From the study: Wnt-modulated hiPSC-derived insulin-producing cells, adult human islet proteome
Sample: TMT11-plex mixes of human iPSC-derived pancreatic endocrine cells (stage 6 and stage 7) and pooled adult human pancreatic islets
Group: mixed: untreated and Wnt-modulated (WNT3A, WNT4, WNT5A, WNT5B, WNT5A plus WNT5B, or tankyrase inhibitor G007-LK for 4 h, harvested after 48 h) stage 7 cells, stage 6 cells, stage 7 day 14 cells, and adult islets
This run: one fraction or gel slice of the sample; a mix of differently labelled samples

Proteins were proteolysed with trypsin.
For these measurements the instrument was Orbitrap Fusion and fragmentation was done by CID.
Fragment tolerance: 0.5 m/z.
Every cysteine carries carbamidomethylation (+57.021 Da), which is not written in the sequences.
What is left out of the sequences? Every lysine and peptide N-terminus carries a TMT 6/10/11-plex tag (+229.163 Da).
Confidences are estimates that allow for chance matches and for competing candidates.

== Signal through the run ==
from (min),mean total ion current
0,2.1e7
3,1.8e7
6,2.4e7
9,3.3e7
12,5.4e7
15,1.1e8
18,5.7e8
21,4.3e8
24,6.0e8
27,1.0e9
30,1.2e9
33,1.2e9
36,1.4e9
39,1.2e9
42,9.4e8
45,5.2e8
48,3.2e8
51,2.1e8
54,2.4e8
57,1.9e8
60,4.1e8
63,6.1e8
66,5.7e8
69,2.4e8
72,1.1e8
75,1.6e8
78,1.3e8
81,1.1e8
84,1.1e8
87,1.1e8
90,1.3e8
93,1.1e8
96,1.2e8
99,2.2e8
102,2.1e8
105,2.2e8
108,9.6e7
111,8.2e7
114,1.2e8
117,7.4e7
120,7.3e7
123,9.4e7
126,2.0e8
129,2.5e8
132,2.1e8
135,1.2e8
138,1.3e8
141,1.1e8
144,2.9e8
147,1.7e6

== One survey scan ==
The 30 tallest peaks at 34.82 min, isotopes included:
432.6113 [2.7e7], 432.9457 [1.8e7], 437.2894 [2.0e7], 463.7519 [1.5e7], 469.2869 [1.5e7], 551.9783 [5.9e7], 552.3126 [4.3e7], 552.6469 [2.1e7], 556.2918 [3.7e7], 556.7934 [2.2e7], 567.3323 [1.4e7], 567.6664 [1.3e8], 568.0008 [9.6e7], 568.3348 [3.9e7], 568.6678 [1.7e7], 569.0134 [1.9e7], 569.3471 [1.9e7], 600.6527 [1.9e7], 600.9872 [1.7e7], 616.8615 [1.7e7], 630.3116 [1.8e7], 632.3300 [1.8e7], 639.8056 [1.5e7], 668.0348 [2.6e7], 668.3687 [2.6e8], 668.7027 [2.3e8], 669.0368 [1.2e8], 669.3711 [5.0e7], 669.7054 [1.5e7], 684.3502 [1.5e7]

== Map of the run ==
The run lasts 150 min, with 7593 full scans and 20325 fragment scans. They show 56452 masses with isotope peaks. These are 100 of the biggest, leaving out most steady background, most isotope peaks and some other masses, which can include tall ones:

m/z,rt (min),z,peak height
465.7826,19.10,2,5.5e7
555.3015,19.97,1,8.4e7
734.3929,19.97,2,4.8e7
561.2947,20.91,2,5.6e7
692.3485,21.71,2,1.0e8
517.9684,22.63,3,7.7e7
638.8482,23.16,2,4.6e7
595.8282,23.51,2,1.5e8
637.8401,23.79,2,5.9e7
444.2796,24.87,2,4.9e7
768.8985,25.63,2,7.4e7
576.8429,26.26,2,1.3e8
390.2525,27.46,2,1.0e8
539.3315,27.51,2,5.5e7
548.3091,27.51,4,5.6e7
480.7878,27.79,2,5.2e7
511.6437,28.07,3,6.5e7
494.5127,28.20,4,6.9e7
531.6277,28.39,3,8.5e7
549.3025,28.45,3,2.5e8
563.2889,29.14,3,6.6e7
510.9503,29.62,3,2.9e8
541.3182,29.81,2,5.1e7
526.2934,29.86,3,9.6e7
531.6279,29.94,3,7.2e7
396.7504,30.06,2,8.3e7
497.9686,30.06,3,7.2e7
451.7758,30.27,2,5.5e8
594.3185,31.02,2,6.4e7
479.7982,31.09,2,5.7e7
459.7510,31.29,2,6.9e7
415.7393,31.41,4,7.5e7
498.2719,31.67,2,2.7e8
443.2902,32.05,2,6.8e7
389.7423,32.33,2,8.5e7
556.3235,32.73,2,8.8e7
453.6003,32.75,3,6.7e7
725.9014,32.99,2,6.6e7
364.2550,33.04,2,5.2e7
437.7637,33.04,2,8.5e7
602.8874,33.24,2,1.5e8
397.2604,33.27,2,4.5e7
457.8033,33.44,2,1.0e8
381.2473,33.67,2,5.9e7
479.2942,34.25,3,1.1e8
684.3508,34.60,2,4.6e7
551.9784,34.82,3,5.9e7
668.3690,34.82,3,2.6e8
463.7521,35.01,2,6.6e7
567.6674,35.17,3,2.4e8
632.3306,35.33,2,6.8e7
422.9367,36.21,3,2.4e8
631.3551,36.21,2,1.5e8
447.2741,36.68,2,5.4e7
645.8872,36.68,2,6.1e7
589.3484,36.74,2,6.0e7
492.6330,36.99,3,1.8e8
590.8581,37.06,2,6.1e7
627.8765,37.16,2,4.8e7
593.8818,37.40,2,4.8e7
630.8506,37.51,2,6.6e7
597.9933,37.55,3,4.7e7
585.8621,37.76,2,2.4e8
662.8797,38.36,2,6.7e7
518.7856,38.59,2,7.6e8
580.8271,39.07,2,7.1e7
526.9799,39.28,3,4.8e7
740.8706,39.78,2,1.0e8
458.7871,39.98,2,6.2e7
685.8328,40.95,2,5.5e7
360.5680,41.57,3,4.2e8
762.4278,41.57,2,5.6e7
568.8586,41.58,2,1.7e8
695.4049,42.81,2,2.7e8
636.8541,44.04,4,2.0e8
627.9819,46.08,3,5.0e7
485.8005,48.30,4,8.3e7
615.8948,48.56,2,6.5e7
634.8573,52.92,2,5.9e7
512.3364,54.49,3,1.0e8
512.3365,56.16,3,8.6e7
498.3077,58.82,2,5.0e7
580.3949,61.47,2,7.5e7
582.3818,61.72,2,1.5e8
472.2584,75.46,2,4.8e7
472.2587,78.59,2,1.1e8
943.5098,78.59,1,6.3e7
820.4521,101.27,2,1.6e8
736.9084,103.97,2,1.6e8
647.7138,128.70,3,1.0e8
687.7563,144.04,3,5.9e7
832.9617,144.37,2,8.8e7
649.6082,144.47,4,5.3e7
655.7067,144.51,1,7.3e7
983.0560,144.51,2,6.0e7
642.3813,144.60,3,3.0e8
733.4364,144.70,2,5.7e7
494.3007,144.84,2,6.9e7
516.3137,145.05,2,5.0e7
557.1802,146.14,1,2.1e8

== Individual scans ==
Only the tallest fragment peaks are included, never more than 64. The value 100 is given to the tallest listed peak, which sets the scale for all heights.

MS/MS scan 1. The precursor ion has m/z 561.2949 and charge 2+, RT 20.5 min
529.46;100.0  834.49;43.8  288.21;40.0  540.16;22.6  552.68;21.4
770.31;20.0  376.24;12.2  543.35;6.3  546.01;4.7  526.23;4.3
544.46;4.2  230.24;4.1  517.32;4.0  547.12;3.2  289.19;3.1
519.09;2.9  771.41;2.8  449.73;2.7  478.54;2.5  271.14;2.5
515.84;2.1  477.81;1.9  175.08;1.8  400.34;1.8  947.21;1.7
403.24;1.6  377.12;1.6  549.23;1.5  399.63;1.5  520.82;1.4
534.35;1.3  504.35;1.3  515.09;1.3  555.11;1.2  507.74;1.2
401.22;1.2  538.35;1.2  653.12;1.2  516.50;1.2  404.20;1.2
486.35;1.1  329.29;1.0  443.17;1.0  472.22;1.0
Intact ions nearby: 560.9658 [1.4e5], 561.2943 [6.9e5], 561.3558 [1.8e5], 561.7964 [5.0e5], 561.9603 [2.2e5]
Rank 1: VNM[+15.9949]EDLR
Estimated confidence: 0.98
Fragment annotation:
ion	m/z
y2	288.21
b5	834.49
y2-NH3	271.14

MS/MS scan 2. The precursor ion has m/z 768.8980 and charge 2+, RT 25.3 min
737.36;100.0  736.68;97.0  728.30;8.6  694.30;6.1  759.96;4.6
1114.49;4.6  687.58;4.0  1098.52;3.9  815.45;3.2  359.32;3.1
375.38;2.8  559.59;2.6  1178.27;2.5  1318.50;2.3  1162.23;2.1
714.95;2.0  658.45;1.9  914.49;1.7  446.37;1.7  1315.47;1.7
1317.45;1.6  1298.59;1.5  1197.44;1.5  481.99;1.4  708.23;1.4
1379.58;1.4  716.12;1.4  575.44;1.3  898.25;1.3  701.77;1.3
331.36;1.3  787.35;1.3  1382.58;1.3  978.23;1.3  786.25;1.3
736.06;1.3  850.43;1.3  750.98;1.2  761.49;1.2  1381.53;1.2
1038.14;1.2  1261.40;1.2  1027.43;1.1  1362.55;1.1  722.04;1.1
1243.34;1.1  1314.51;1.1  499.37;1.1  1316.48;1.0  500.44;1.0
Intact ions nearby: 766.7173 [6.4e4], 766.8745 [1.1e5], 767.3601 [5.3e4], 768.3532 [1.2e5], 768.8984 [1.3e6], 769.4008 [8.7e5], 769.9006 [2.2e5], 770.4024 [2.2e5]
Rank 1: ESLQQM[+15.9949]AEVTR
Estimated confidence: 0.90
Fragment annotation:
ion	m/z
y3	375.38
b1	359.32
b3	559.59
b4	687.58
b5	815.45
prec-H2O^2	759.96

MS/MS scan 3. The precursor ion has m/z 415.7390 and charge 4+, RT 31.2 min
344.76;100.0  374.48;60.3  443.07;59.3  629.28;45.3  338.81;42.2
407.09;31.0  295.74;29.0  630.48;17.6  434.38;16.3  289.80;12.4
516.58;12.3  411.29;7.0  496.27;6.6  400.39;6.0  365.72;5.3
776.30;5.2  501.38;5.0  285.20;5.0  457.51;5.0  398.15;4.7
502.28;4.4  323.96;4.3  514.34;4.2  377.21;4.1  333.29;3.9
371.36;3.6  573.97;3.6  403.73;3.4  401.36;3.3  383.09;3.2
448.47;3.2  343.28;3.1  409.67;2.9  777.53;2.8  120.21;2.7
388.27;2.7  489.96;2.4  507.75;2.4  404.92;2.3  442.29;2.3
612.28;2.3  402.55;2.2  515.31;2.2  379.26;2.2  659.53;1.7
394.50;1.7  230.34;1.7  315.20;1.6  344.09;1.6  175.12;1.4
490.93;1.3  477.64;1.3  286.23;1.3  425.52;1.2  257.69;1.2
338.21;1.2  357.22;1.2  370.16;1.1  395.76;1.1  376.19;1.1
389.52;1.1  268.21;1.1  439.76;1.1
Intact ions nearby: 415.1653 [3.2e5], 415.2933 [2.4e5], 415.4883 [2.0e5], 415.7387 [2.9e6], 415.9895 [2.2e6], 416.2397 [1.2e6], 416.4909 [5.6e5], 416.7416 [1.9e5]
Rank 1: LGNDFHTNKR
Estimated confidence: 0.99
Fragment annotation:
ion	m/z
y4^2	374.48
y5^2	443.07
y5^3	295.74
y6^2	516.58
y6^3	344.76
y7^2	573.97
b1	343.28
b2	400.39
b4	629.28
b5	776.30
b4-NH3	612.28
imm. F	120.21
b4 isotope	630.48

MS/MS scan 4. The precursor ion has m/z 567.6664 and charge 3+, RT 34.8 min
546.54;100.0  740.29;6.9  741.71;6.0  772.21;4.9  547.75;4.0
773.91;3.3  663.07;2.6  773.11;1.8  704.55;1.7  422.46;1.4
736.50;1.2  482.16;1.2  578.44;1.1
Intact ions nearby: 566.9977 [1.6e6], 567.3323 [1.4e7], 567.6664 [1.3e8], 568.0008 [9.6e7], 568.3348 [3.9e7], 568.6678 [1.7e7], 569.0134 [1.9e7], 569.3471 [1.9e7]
Rank 1: M[+15.9949]YKEEGLK
Estimated confidence: 0.85
Competing matches: another sequence or form [0.15]
Fragment annotation:
ion	m/z
y3	546.54
y7^2	663.07

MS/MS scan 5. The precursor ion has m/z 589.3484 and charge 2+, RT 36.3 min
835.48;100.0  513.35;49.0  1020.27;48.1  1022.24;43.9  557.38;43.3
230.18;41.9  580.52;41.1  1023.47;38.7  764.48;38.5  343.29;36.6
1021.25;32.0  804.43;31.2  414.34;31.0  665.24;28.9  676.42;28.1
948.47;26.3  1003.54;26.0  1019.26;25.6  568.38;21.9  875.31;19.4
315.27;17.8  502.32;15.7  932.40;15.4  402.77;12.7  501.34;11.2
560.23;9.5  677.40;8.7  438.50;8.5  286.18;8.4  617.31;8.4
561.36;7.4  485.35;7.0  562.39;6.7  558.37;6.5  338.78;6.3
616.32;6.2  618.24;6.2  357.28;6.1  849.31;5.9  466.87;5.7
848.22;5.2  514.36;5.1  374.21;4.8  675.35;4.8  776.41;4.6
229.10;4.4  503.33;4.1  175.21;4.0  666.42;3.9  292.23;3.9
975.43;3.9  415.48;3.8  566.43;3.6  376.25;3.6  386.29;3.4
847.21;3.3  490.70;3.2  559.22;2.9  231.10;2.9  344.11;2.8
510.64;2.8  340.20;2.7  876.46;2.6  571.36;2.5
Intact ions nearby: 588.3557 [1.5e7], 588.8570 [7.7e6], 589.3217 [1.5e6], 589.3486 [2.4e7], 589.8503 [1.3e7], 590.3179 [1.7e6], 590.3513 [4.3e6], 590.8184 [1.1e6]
Rank 1: LAVYQAGAR
Estimated confidence: 0.99
Fragment annotation:
ion	m/z
y1	175.21
y4	374.21
y5	502.32
y6	665.24
y7	764.48
y8	835.48
b1	343.29
b2	414.34
b3	513.35
b4	676.42
b5	804.43
b7	932.40
b8	1003.54
y2-NH3	229.10
y3-NH3	286.18
y4-NH3	357.28
a1	315.27
a2	386.29
a3	485.35
prec-H2O^2	580.52
b2 isotope	415.48
y5 isotope	503.33
b3 isotope	514.36
y6 isotope	666.42
b4 isotope	677.40

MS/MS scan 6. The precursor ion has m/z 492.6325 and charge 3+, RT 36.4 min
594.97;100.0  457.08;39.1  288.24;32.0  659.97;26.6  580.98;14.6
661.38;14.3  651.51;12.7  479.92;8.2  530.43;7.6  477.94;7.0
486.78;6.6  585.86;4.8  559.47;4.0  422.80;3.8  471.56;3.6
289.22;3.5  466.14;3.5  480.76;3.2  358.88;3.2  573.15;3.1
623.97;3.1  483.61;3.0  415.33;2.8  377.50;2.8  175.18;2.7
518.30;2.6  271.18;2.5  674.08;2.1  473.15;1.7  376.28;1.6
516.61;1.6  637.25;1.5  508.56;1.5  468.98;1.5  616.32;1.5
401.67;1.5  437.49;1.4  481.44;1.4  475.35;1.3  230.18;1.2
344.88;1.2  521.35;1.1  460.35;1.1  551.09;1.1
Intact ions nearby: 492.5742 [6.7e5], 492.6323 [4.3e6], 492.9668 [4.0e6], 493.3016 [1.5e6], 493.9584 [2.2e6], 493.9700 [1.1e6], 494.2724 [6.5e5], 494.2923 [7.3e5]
Rank 1: EKIETELR
Estimated confidence: 0.99
Fragment annotation:
ion	m/z
y1	175.18
y2	288.24
y4	518.30
y7^2	559.47
b2^2	358.88
b3^2	415.33
b4^2	479.92
b5^2	530.43
b6^2	594.97
b7^2	651.51
y2-NH3	271.18

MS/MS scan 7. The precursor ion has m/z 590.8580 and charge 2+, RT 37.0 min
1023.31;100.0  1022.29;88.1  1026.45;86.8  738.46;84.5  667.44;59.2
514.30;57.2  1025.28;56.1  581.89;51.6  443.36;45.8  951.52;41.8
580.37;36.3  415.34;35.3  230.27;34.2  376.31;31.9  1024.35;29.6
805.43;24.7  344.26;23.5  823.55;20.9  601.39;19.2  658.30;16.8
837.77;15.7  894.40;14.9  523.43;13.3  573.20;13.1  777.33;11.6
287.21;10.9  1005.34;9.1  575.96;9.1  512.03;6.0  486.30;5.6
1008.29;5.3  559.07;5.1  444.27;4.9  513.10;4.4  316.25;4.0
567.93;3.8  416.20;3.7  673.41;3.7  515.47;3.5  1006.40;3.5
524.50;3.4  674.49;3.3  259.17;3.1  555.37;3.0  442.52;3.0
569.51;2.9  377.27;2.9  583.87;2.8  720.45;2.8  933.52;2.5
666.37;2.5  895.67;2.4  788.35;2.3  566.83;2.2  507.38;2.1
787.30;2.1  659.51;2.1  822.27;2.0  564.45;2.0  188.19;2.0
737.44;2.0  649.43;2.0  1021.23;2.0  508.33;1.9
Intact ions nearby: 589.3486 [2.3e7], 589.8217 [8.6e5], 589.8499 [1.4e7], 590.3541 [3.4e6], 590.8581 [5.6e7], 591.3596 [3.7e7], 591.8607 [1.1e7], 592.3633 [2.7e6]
Rank 1: GGVASGFK
Estimated confidence: 0.99
Fragment annotation:
ion	m/z
y1	376.31
y2	523.43
y3	580.37
y4	667.44
y5	738.46
y7	894.40
b1	287.21
b2	344.26
b3	443.36
b4	514.30
b5	601.39
b6	658.30
b7	805.43
y4-H2O	649.43
y5-H2O	720.45
a1	259.17
a2	316.25
a3	415.34
a4	486.30
prec-H2O^2	581.89
y1 isotope	377.27
b3 isotope	444.27
b4 isotope	515.47
y2 isotope	524.50

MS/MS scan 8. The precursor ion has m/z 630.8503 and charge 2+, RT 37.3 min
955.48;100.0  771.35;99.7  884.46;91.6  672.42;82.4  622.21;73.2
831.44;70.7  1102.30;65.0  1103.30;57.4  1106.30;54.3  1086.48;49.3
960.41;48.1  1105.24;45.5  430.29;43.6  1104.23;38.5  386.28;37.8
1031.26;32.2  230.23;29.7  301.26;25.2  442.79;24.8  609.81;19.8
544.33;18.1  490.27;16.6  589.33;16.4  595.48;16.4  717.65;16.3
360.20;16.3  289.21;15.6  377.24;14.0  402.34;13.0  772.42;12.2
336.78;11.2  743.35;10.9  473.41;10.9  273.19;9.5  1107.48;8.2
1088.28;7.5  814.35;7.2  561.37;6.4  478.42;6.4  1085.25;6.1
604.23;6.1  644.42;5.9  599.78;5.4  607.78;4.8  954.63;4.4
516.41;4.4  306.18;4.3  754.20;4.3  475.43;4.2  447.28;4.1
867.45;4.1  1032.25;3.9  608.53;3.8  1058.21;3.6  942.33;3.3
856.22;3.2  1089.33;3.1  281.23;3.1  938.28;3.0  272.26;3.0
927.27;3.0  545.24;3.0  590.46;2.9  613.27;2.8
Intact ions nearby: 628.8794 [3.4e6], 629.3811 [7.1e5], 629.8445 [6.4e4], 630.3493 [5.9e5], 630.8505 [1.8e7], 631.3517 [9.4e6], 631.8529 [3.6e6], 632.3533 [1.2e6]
Rank 1: AENQVLAMR
Estimated confidence: 0.99
Fragment annotation:
ion	m/z
y2	306.18
y3	377.24
y4	490.27
y5	589.33
y6	717.65
y7	831.44
y8	960.41
b1	301.26
b2	430.29
b3	544.33
b4	672.42
b5	771.35
b6	884.46
b7	955.48
b8	1086.48
y2-NH3	289.21
y3-NH3	360.20
y7-NH3	814.35
y8-H2O	942.33
b6-NH3	867.45
a1	273.19
a2	402.34
a3	516.41
a4	644.42
a5	743.35
prec-H2O^2	622.21
b3 isotope	545.24
y5 isotope	590.46
b5 isotope	772.42

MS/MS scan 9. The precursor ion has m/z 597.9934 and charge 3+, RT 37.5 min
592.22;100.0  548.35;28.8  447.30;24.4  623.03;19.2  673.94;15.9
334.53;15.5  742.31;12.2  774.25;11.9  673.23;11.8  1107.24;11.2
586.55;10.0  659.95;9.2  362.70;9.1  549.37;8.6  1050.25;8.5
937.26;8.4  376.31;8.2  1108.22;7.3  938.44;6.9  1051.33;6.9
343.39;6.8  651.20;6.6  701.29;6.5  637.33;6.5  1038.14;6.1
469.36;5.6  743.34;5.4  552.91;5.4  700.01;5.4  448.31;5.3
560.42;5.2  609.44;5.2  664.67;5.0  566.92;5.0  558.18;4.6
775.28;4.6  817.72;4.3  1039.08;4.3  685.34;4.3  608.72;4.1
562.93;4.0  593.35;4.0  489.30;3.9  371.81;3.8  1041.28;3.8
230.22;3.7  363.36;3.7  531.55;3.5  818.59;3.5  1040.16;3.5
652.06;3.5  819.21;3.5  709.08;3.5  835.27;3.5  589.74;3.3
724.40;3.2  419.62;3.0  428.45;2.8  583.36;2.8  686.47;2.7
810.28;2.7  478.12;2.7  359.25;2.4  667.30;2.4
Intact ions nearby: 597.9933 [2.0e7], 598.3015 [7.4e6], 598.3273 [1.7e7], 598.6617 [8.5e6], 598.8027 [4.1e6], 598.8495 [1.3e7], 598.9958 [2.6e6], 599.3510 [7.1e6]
Rank 1: ETAENYLGHTAK
Estimated confidence: 0.99
Fragment annotation:
ion	m/z
y1	376.31
y2	447.30
y3	548.35
y4	685.34
y5	742.31
y8^2	566.92
b5	774.25
b6	937.26
b7	1050.25
b8	1107.24
b9^2	623.03
b10^2	673.23
y5-H2O	724.40
prec-H2O^3	592.22
y2 isotope	448.31
y3 isotope	549.37
y5 isotope	743.34
b5 isotope	775.28
b7 isotope	1051.33
b8 isotope	1108.22

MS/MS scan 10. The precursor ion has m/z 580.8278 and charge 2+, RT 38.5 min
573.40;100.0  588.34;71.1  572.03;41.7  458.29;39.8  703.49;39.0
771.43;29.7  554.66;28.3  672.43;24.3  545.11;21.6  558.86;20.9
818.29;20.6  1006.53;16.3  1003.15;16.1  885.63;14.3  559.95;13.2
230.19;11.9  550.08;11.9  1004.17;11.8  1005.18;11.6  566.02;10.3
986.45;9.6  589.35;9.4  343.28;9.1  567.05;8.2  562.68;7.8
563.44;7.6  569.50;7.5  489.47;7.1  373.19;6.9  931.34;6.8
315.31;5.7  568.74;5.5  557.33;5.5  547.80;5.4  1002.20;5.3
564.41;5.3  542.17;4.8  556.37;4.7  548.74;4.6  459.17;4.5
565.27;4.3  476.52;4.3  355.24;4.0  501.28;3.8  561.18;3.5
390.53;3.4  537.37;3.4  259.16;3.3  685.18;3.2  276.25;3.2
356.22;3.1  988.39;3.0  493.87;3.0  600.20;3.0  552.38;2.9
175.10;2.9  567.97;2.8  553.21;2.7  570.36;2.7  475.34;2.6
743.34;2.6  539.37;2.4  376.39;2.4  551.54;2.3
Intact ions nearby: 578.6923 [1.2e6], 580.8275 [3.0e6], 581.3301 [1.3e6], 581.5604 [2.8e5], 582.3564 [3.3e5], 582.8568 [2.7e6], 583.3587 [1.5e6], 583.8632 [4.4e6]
Rank 1: IDDVVNTR
Estimated confidence: 0.99
Fragment annotation:
ion	m/z
y1	175.10
y2	276.25
y5	588.34
y6	703.49
y7	818.29
b1	343.28
b2	458.29
b3	573.40
b4	672.43
b5	771.43
b6	885.63
b7	986.45
y2-NH3	259.16
y3-NH3	373.19
a1	315.31
prec-H2O^2	572.03
b2 isotope	459.17
y5 isotope	589.35

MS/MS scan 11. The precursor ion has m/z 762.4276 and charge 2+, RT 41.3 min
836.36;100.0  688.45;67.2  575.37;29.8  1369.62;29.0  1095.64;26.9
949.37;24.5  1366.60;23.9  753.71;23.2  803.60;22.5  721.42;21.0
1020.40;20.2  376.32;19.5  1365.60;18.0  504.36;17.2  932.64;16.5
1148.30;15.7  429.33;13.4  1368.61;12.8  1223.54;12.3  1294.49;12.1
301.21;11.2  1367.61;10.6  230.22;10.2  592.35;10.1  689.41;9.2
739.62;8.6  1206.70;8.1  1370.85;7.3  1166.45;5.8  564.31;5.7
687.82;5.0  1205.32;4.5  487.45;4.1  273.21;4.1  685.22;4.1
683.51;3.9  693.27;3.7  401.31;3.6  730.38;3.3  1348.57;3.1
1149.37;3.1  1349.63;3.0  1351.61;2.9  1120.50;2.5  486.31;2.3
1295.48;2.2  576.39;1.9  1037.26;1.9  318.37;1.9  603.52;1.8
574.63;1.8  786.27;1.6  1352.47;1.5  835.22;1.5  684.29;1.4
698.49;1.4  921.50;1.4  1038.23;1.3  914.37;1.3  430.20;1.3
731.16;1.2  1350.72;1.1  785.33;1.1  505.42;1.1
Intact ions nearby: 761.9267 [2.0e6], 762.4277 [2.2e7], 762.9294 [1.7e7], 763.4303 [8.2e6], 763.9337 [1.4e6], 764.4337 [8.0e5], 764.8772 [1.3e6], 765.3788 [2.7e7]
Rank 1: AQYEDIAQK
Estimated confidence: 0.99
Fragment annotation:
ion	m/z
y1	376.32
y2	504.36
y3	575.37
y4	688.45
y5	803.60
y6	932.64
y7	1095.64
y8	1223.54
b1	301.21
b2	429.33
b3	592.35
b4	721.42
b5	836.36
b6	949.37
b7	1020.40
y2-H2O	486.31
y2-NH3	487.45
y8-NH3	1206.70
a1	273.21
a2	401.31
a3	564.31
a8	1120.50
prec-H2O^2	753.71
b2 isotope	430.20
y2 isotope	505.42
y3 isotope	576.39
y4 isotope	689.41

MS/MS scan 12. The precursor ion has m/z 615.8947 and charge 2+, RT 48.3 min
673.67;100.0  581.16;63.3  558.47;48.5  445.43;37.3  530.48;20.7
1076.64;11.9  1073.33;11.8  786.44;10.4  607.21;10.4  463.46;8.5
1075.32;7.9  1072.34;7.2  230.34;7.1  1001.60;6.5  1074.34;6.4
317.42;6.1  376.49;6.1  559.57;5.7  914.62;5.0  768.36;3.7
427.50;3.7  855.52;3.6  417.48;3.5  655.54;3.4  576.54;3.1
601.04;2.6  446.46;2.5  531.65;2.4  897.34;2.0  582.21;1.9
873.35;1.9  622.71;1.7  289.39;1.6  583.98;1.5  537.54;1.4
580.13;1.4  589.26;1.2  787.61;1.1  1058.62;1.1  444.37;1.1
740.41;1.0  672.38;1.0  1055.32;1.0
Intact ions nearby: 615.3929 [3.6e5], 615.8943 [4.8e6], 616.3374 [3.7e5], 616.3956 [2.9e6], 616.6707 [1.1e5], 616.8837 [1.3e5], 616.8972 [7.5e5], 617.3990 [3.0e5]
Rank 1: SQIPLSK
Estimated confidence: 0.99
Fragment annotation:
ion	m/z
y1	376.49
y2	463.46
y3	576.54
y4	673.67
y5	786.44
y6	914.62
b1	317.42
b2	445.43
b3	558.47
b6	855.52
b2-H2O	427.50
a2	417.48
a3	530.48
prec-H2O^2	607.21
y5 isotope	787.61

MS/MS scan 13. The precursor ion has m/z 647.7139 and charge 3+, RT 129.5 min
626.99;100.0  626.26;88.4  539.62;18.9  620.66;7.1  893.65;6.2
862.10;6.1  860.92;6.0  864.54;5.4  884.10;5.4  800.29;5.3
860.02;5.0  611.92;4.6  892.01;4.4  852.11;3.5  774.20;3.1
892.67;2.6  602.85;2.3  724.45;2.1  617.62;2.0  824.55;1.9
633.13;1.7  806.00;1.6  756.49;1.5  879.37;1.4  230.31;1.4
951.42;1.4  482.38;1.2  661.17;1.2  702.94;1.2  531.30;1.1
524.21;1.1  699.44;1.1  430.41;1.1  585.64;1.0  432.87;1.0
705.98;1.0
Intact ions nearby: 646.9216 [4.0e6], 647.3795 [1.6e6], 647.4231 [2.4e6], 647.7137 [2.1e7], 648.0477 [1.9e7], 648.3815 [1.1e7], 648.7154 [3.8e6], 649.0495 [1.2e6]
Rank 1: TVTAM[+15.9949]DVVYALKR
Estimated confidence: 0.90
Fragment annotation:
ion	m/z
y7^2	539.62
b6	864.54
b12^2	884.10

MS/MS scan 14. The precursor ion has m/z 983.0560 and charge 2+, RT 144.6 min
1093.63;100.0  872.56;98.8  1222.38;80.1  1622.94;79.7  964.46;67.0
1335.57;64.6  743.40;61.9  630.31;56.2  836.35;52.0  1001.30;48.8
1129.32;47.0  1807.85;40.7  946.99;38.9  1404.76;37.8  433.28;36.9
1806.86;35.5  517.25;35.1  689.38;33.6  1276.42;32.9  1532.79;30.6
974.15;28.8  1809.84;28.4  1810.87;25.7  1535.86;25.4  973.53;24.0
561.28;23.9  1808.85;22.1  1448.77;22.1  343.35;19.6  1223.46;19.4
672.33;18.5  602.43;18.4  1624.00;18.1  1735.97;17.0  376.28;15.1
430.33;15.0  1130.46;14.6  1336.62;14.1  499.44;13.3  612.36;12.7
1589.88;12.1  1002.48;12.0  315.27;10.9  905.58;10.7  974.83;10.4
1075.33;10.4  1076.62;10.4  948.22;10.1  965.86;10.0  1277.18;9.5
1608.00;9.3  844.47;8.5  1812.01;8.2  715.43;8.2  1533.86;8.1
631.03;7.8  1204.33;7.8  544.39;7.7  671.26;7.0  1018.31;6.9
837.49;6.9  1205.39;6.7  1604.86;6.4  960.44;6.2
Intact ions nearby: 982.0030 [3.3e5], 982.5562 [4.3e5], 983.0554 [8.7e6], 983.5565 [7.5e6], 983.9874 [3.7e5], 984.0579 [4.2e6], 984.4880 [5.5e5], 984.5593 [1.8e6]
Rank 1: ISSLLEEQFQQGK
Estimated confidence: 0.99
Fragment annotation:
ion	m/z
y1	376.28
y2	433.28
y3	561.28
y4	689.38
y5	836.35
y6	964.46
y7	1093.63
y8	1222.38
y9	1335.57
y10	1448.77
y11	1535.86
y12	1622.94
b1	343.35
b2	430.33
b3	517.25
b4	630.31
b5	743.40
b6	872.56
b7	1001.30
b8	1129.32
b9	1276.42
b10	1404.76
b11	1532.79
b12	1589.88
y3-NH3	544.39
y4-H2O	671.26
y4-NH3	672.33
y7-NH3	1076.62
y8-H2O	1204.33
y12-H2O	1604.86
b4-H2O	612.36
a1	315.27
a4	602.43
a5	715.43
a6	844.47
prec-H2O^2	974.15
prec-NH3^2	974.83
y5 isotope	837.49
b7 isotope	1002.48
b8 isotope	1130.46
y8-H2O isotope	1205.39
y8 isotope	1223.46
y9 isotope	1336.62
b11 isotope	1533.86
y12 isotope	1624.00

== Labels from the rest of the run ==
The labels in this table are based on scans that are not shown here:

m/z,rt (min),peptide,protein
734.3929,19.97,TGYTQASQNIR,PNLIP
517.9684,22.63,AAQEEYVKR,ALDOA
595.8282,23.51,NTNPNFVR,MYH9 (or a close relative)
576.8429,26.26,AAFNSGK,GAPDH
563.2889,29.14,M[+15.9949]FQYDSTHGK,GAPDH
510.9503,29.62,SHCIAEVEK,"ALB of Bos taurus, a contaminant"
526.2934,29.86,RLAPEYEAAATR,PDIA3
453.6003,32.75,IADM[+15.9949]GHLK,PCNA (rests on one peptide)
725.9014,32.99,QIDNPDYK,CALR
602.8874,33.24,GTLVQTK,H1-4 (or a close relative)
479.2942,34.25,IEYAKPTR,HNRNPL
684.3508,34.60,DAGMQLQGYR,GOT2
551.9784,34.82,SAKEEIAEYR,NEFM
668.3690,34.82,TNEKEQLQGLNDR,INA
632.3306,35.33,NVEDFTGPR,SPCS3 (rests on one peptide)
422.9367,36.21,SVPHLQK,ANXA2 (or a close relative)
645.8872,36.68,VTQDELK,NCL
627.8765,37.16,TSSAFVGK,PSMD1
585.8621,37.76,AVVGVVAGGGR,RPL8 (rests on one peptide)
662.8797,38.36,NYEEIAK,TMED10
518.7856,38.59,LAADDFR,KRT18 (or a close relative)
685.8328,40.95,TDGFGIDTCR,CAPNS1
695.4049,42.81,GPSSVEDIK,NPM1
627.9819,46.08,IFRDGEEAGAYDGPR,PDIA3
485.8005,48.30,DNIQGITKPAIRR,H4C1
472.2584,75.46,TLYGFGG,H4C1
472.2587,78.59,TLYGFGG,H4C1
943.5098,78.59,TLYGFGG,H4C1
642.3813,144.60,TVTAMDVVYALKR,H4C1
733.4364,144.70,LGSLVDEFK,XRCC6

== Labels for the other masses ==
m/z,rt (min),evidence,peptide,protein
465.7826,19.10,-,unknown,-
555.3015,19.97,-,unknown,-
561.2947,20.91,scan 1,VNM[+15.9949]EDLR,SEPTIN11 (or a close relative)
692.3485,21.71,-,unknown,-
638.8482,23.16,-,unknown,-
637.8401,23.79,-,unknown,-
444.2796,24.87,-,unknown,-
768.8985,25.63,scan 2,ESLQQM[+15.9949]AEVTR,PRKCSH
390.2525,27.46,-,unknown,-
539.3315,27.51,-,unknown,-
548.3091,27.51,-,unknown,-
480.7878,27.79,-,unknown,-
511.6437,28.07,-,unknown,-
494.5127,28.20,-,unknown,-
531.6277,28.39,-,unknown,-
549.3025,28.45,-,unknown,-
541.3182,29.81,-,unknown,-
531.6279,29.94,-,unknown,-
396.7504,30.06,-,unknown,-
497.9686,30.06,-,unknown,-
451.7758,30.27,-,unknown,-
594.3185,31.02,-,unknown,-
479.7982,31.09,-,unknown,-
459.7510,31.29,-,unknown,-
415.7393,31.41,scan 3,LGNDFHTNKR,RPS17
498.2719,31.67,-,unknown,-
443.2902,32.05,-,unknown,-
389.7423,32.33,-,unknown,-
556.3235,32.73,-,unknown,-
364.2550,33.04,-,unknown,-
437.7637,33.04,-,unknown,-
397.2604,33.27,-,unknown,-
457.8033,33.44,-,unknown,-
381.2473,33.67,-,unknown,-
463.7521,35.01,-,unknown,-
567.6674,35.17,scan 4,M[+15.9949]YKEEGLK,SLC25A3
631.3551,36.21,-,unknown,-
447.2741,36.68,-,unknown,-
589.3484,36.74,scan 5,LAVYQAGAR,APOE
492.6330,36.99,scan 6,EKIETELR,YWHAZ
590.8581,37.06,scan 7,GGVASGFK,GSN
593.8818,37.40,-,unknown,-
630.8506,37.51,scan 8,AENQVLAMR,BCAP31
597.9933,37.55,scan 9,ETAENYLGHTAK,HSPA9
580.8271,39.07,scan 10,IDDVVNTR,CCT4
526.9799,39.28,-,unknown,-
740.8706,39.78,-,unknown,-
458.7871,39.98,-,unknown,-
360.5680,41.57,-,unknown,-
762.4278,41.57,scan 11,AQYEDIAQK,"KRT1 (or a close relative), a contaminant"
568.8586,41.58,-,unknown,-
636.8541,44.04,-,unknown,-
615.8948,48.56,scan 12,SQIPLSK,XRCC5
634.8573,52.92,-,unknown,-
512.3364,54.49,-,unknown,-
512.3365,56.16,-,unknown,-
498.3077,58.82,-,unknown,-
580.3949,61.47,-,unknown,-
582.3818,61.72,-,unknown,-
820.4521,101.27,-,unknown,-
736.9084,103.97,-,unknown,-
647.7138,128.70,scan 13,TVTAM[+15.9949]DVVYALKR,H4C1
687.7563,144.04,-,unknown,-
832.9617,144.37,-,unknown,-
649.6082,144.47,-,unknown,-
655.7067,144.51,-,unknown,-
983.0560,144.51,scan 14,ISSLLEEQFQQGK,RPS8
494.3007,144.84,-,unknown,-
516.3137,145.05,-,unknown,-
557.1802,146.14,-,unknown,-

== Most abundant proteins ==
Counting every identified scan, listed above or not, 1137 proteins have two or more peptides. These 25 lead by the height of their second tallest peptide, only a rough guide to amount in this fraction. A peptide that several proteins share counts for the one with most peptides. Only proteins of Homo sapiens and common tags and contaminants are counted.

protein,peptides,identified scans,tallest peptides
"Actin, cytoplasmic 2 (ACTG1, P63261) (or a close relative)",8,49,2.2e8 1.5e8 4.8e6
"Histone H4 (H4C1, P62805)",9,26,3.0e8 1.1e8 8.3e7
"Glyceraldehyde-3-phosphate dehydrogenase (GAPDH, P04406)",7,15,1.3e8 6.6e7 5.8e6
"Histone H2A type 1-B/E (H2AC4, P04908) (or a close relative)",6,38,5.2e8 5.0e7 5.6e6
"Protein disulfide-isomerase A3 (PDIA3, P30101)",5,9,9.6e7 5.0e7 3.9e7
"X-ray repair cross-complementing protein 6 (XRCC6, P12956)",8,12,5.7e7 4.2e7 3.4e6
"Albumin (ALB, P02769, Bos taurus), a common contaminant",21,48,2.9e8 4.1e7 2.9e7
"Tubulin beta chain (TUBB, P07437)",17,24,6.6e7 4.1e7 3.7e7
"Nucleophosmin (NPM1, P06748)",3,4,2.7e8 2.6e7 1.1e7
"Neurofilament medium polypeptide (NEFM, P07197)",4,4,5.9e7 2.5e7 4.8e6
"Lamin-B1 (LMNB1, P20700)",3,3,3.5e7 2.5e7 9.6e5
"Fructose-bisphosphate aldolase A (ALDOA, P04075)",5,6,7.7e7 2.4e7 2.4e6
"Hexokinase-1 (HK1, P19367)",5,8,2.3e7 2.3e7 5.0e5
"Calreticulin (CALR, P27797)",2,6,6.6e7 2.3e7
"Large ribosomal subunit protein uL3 (RPL3, P39023)",4,5,3.5e7 2.2e7 5.2e6
"Vimentin (VIM, P08670)",8,11,4.2e7 2.1e7 6.6e6
"Microtubule-associated protein 1B (MAP1B, P46821)",11,16,3.1e7 1.9e7 7.5e6
"Stress-70 protein, mitochondrial (HSPA9, P38646)",6,7,4.7e7 1.9e7 4.5e6
"Cytoplasmic dynein 1 heavy chain 1 (DYNC1H1, Q14204)",13,17,2.0e7 1.8e7 8.6e6
"Myosin-9 (MYH9, P35579)",13,19,1.5e8 1.7e7 8.4e6
"Keratin, type II cytoskeletal 1 (KRT1, P04264), a common contaminant",11,16,5.6e7 1.7e7 5.3e6
"Prosaposin (PSAP, P07602)",6,11,3.7e7 1.7e7 3.5e6
"Endoplasmin (HSP90B1, P14625)",11,20,2.3e7 1.6e7 1.9e6
"Filamin-A (FLNA, P21333)",14,19,3.3e7 1.6e7 1.3e7
"Fatty acid synthase (FASN, P49327)",9,15,2.1e7 1.6e7 1.1e7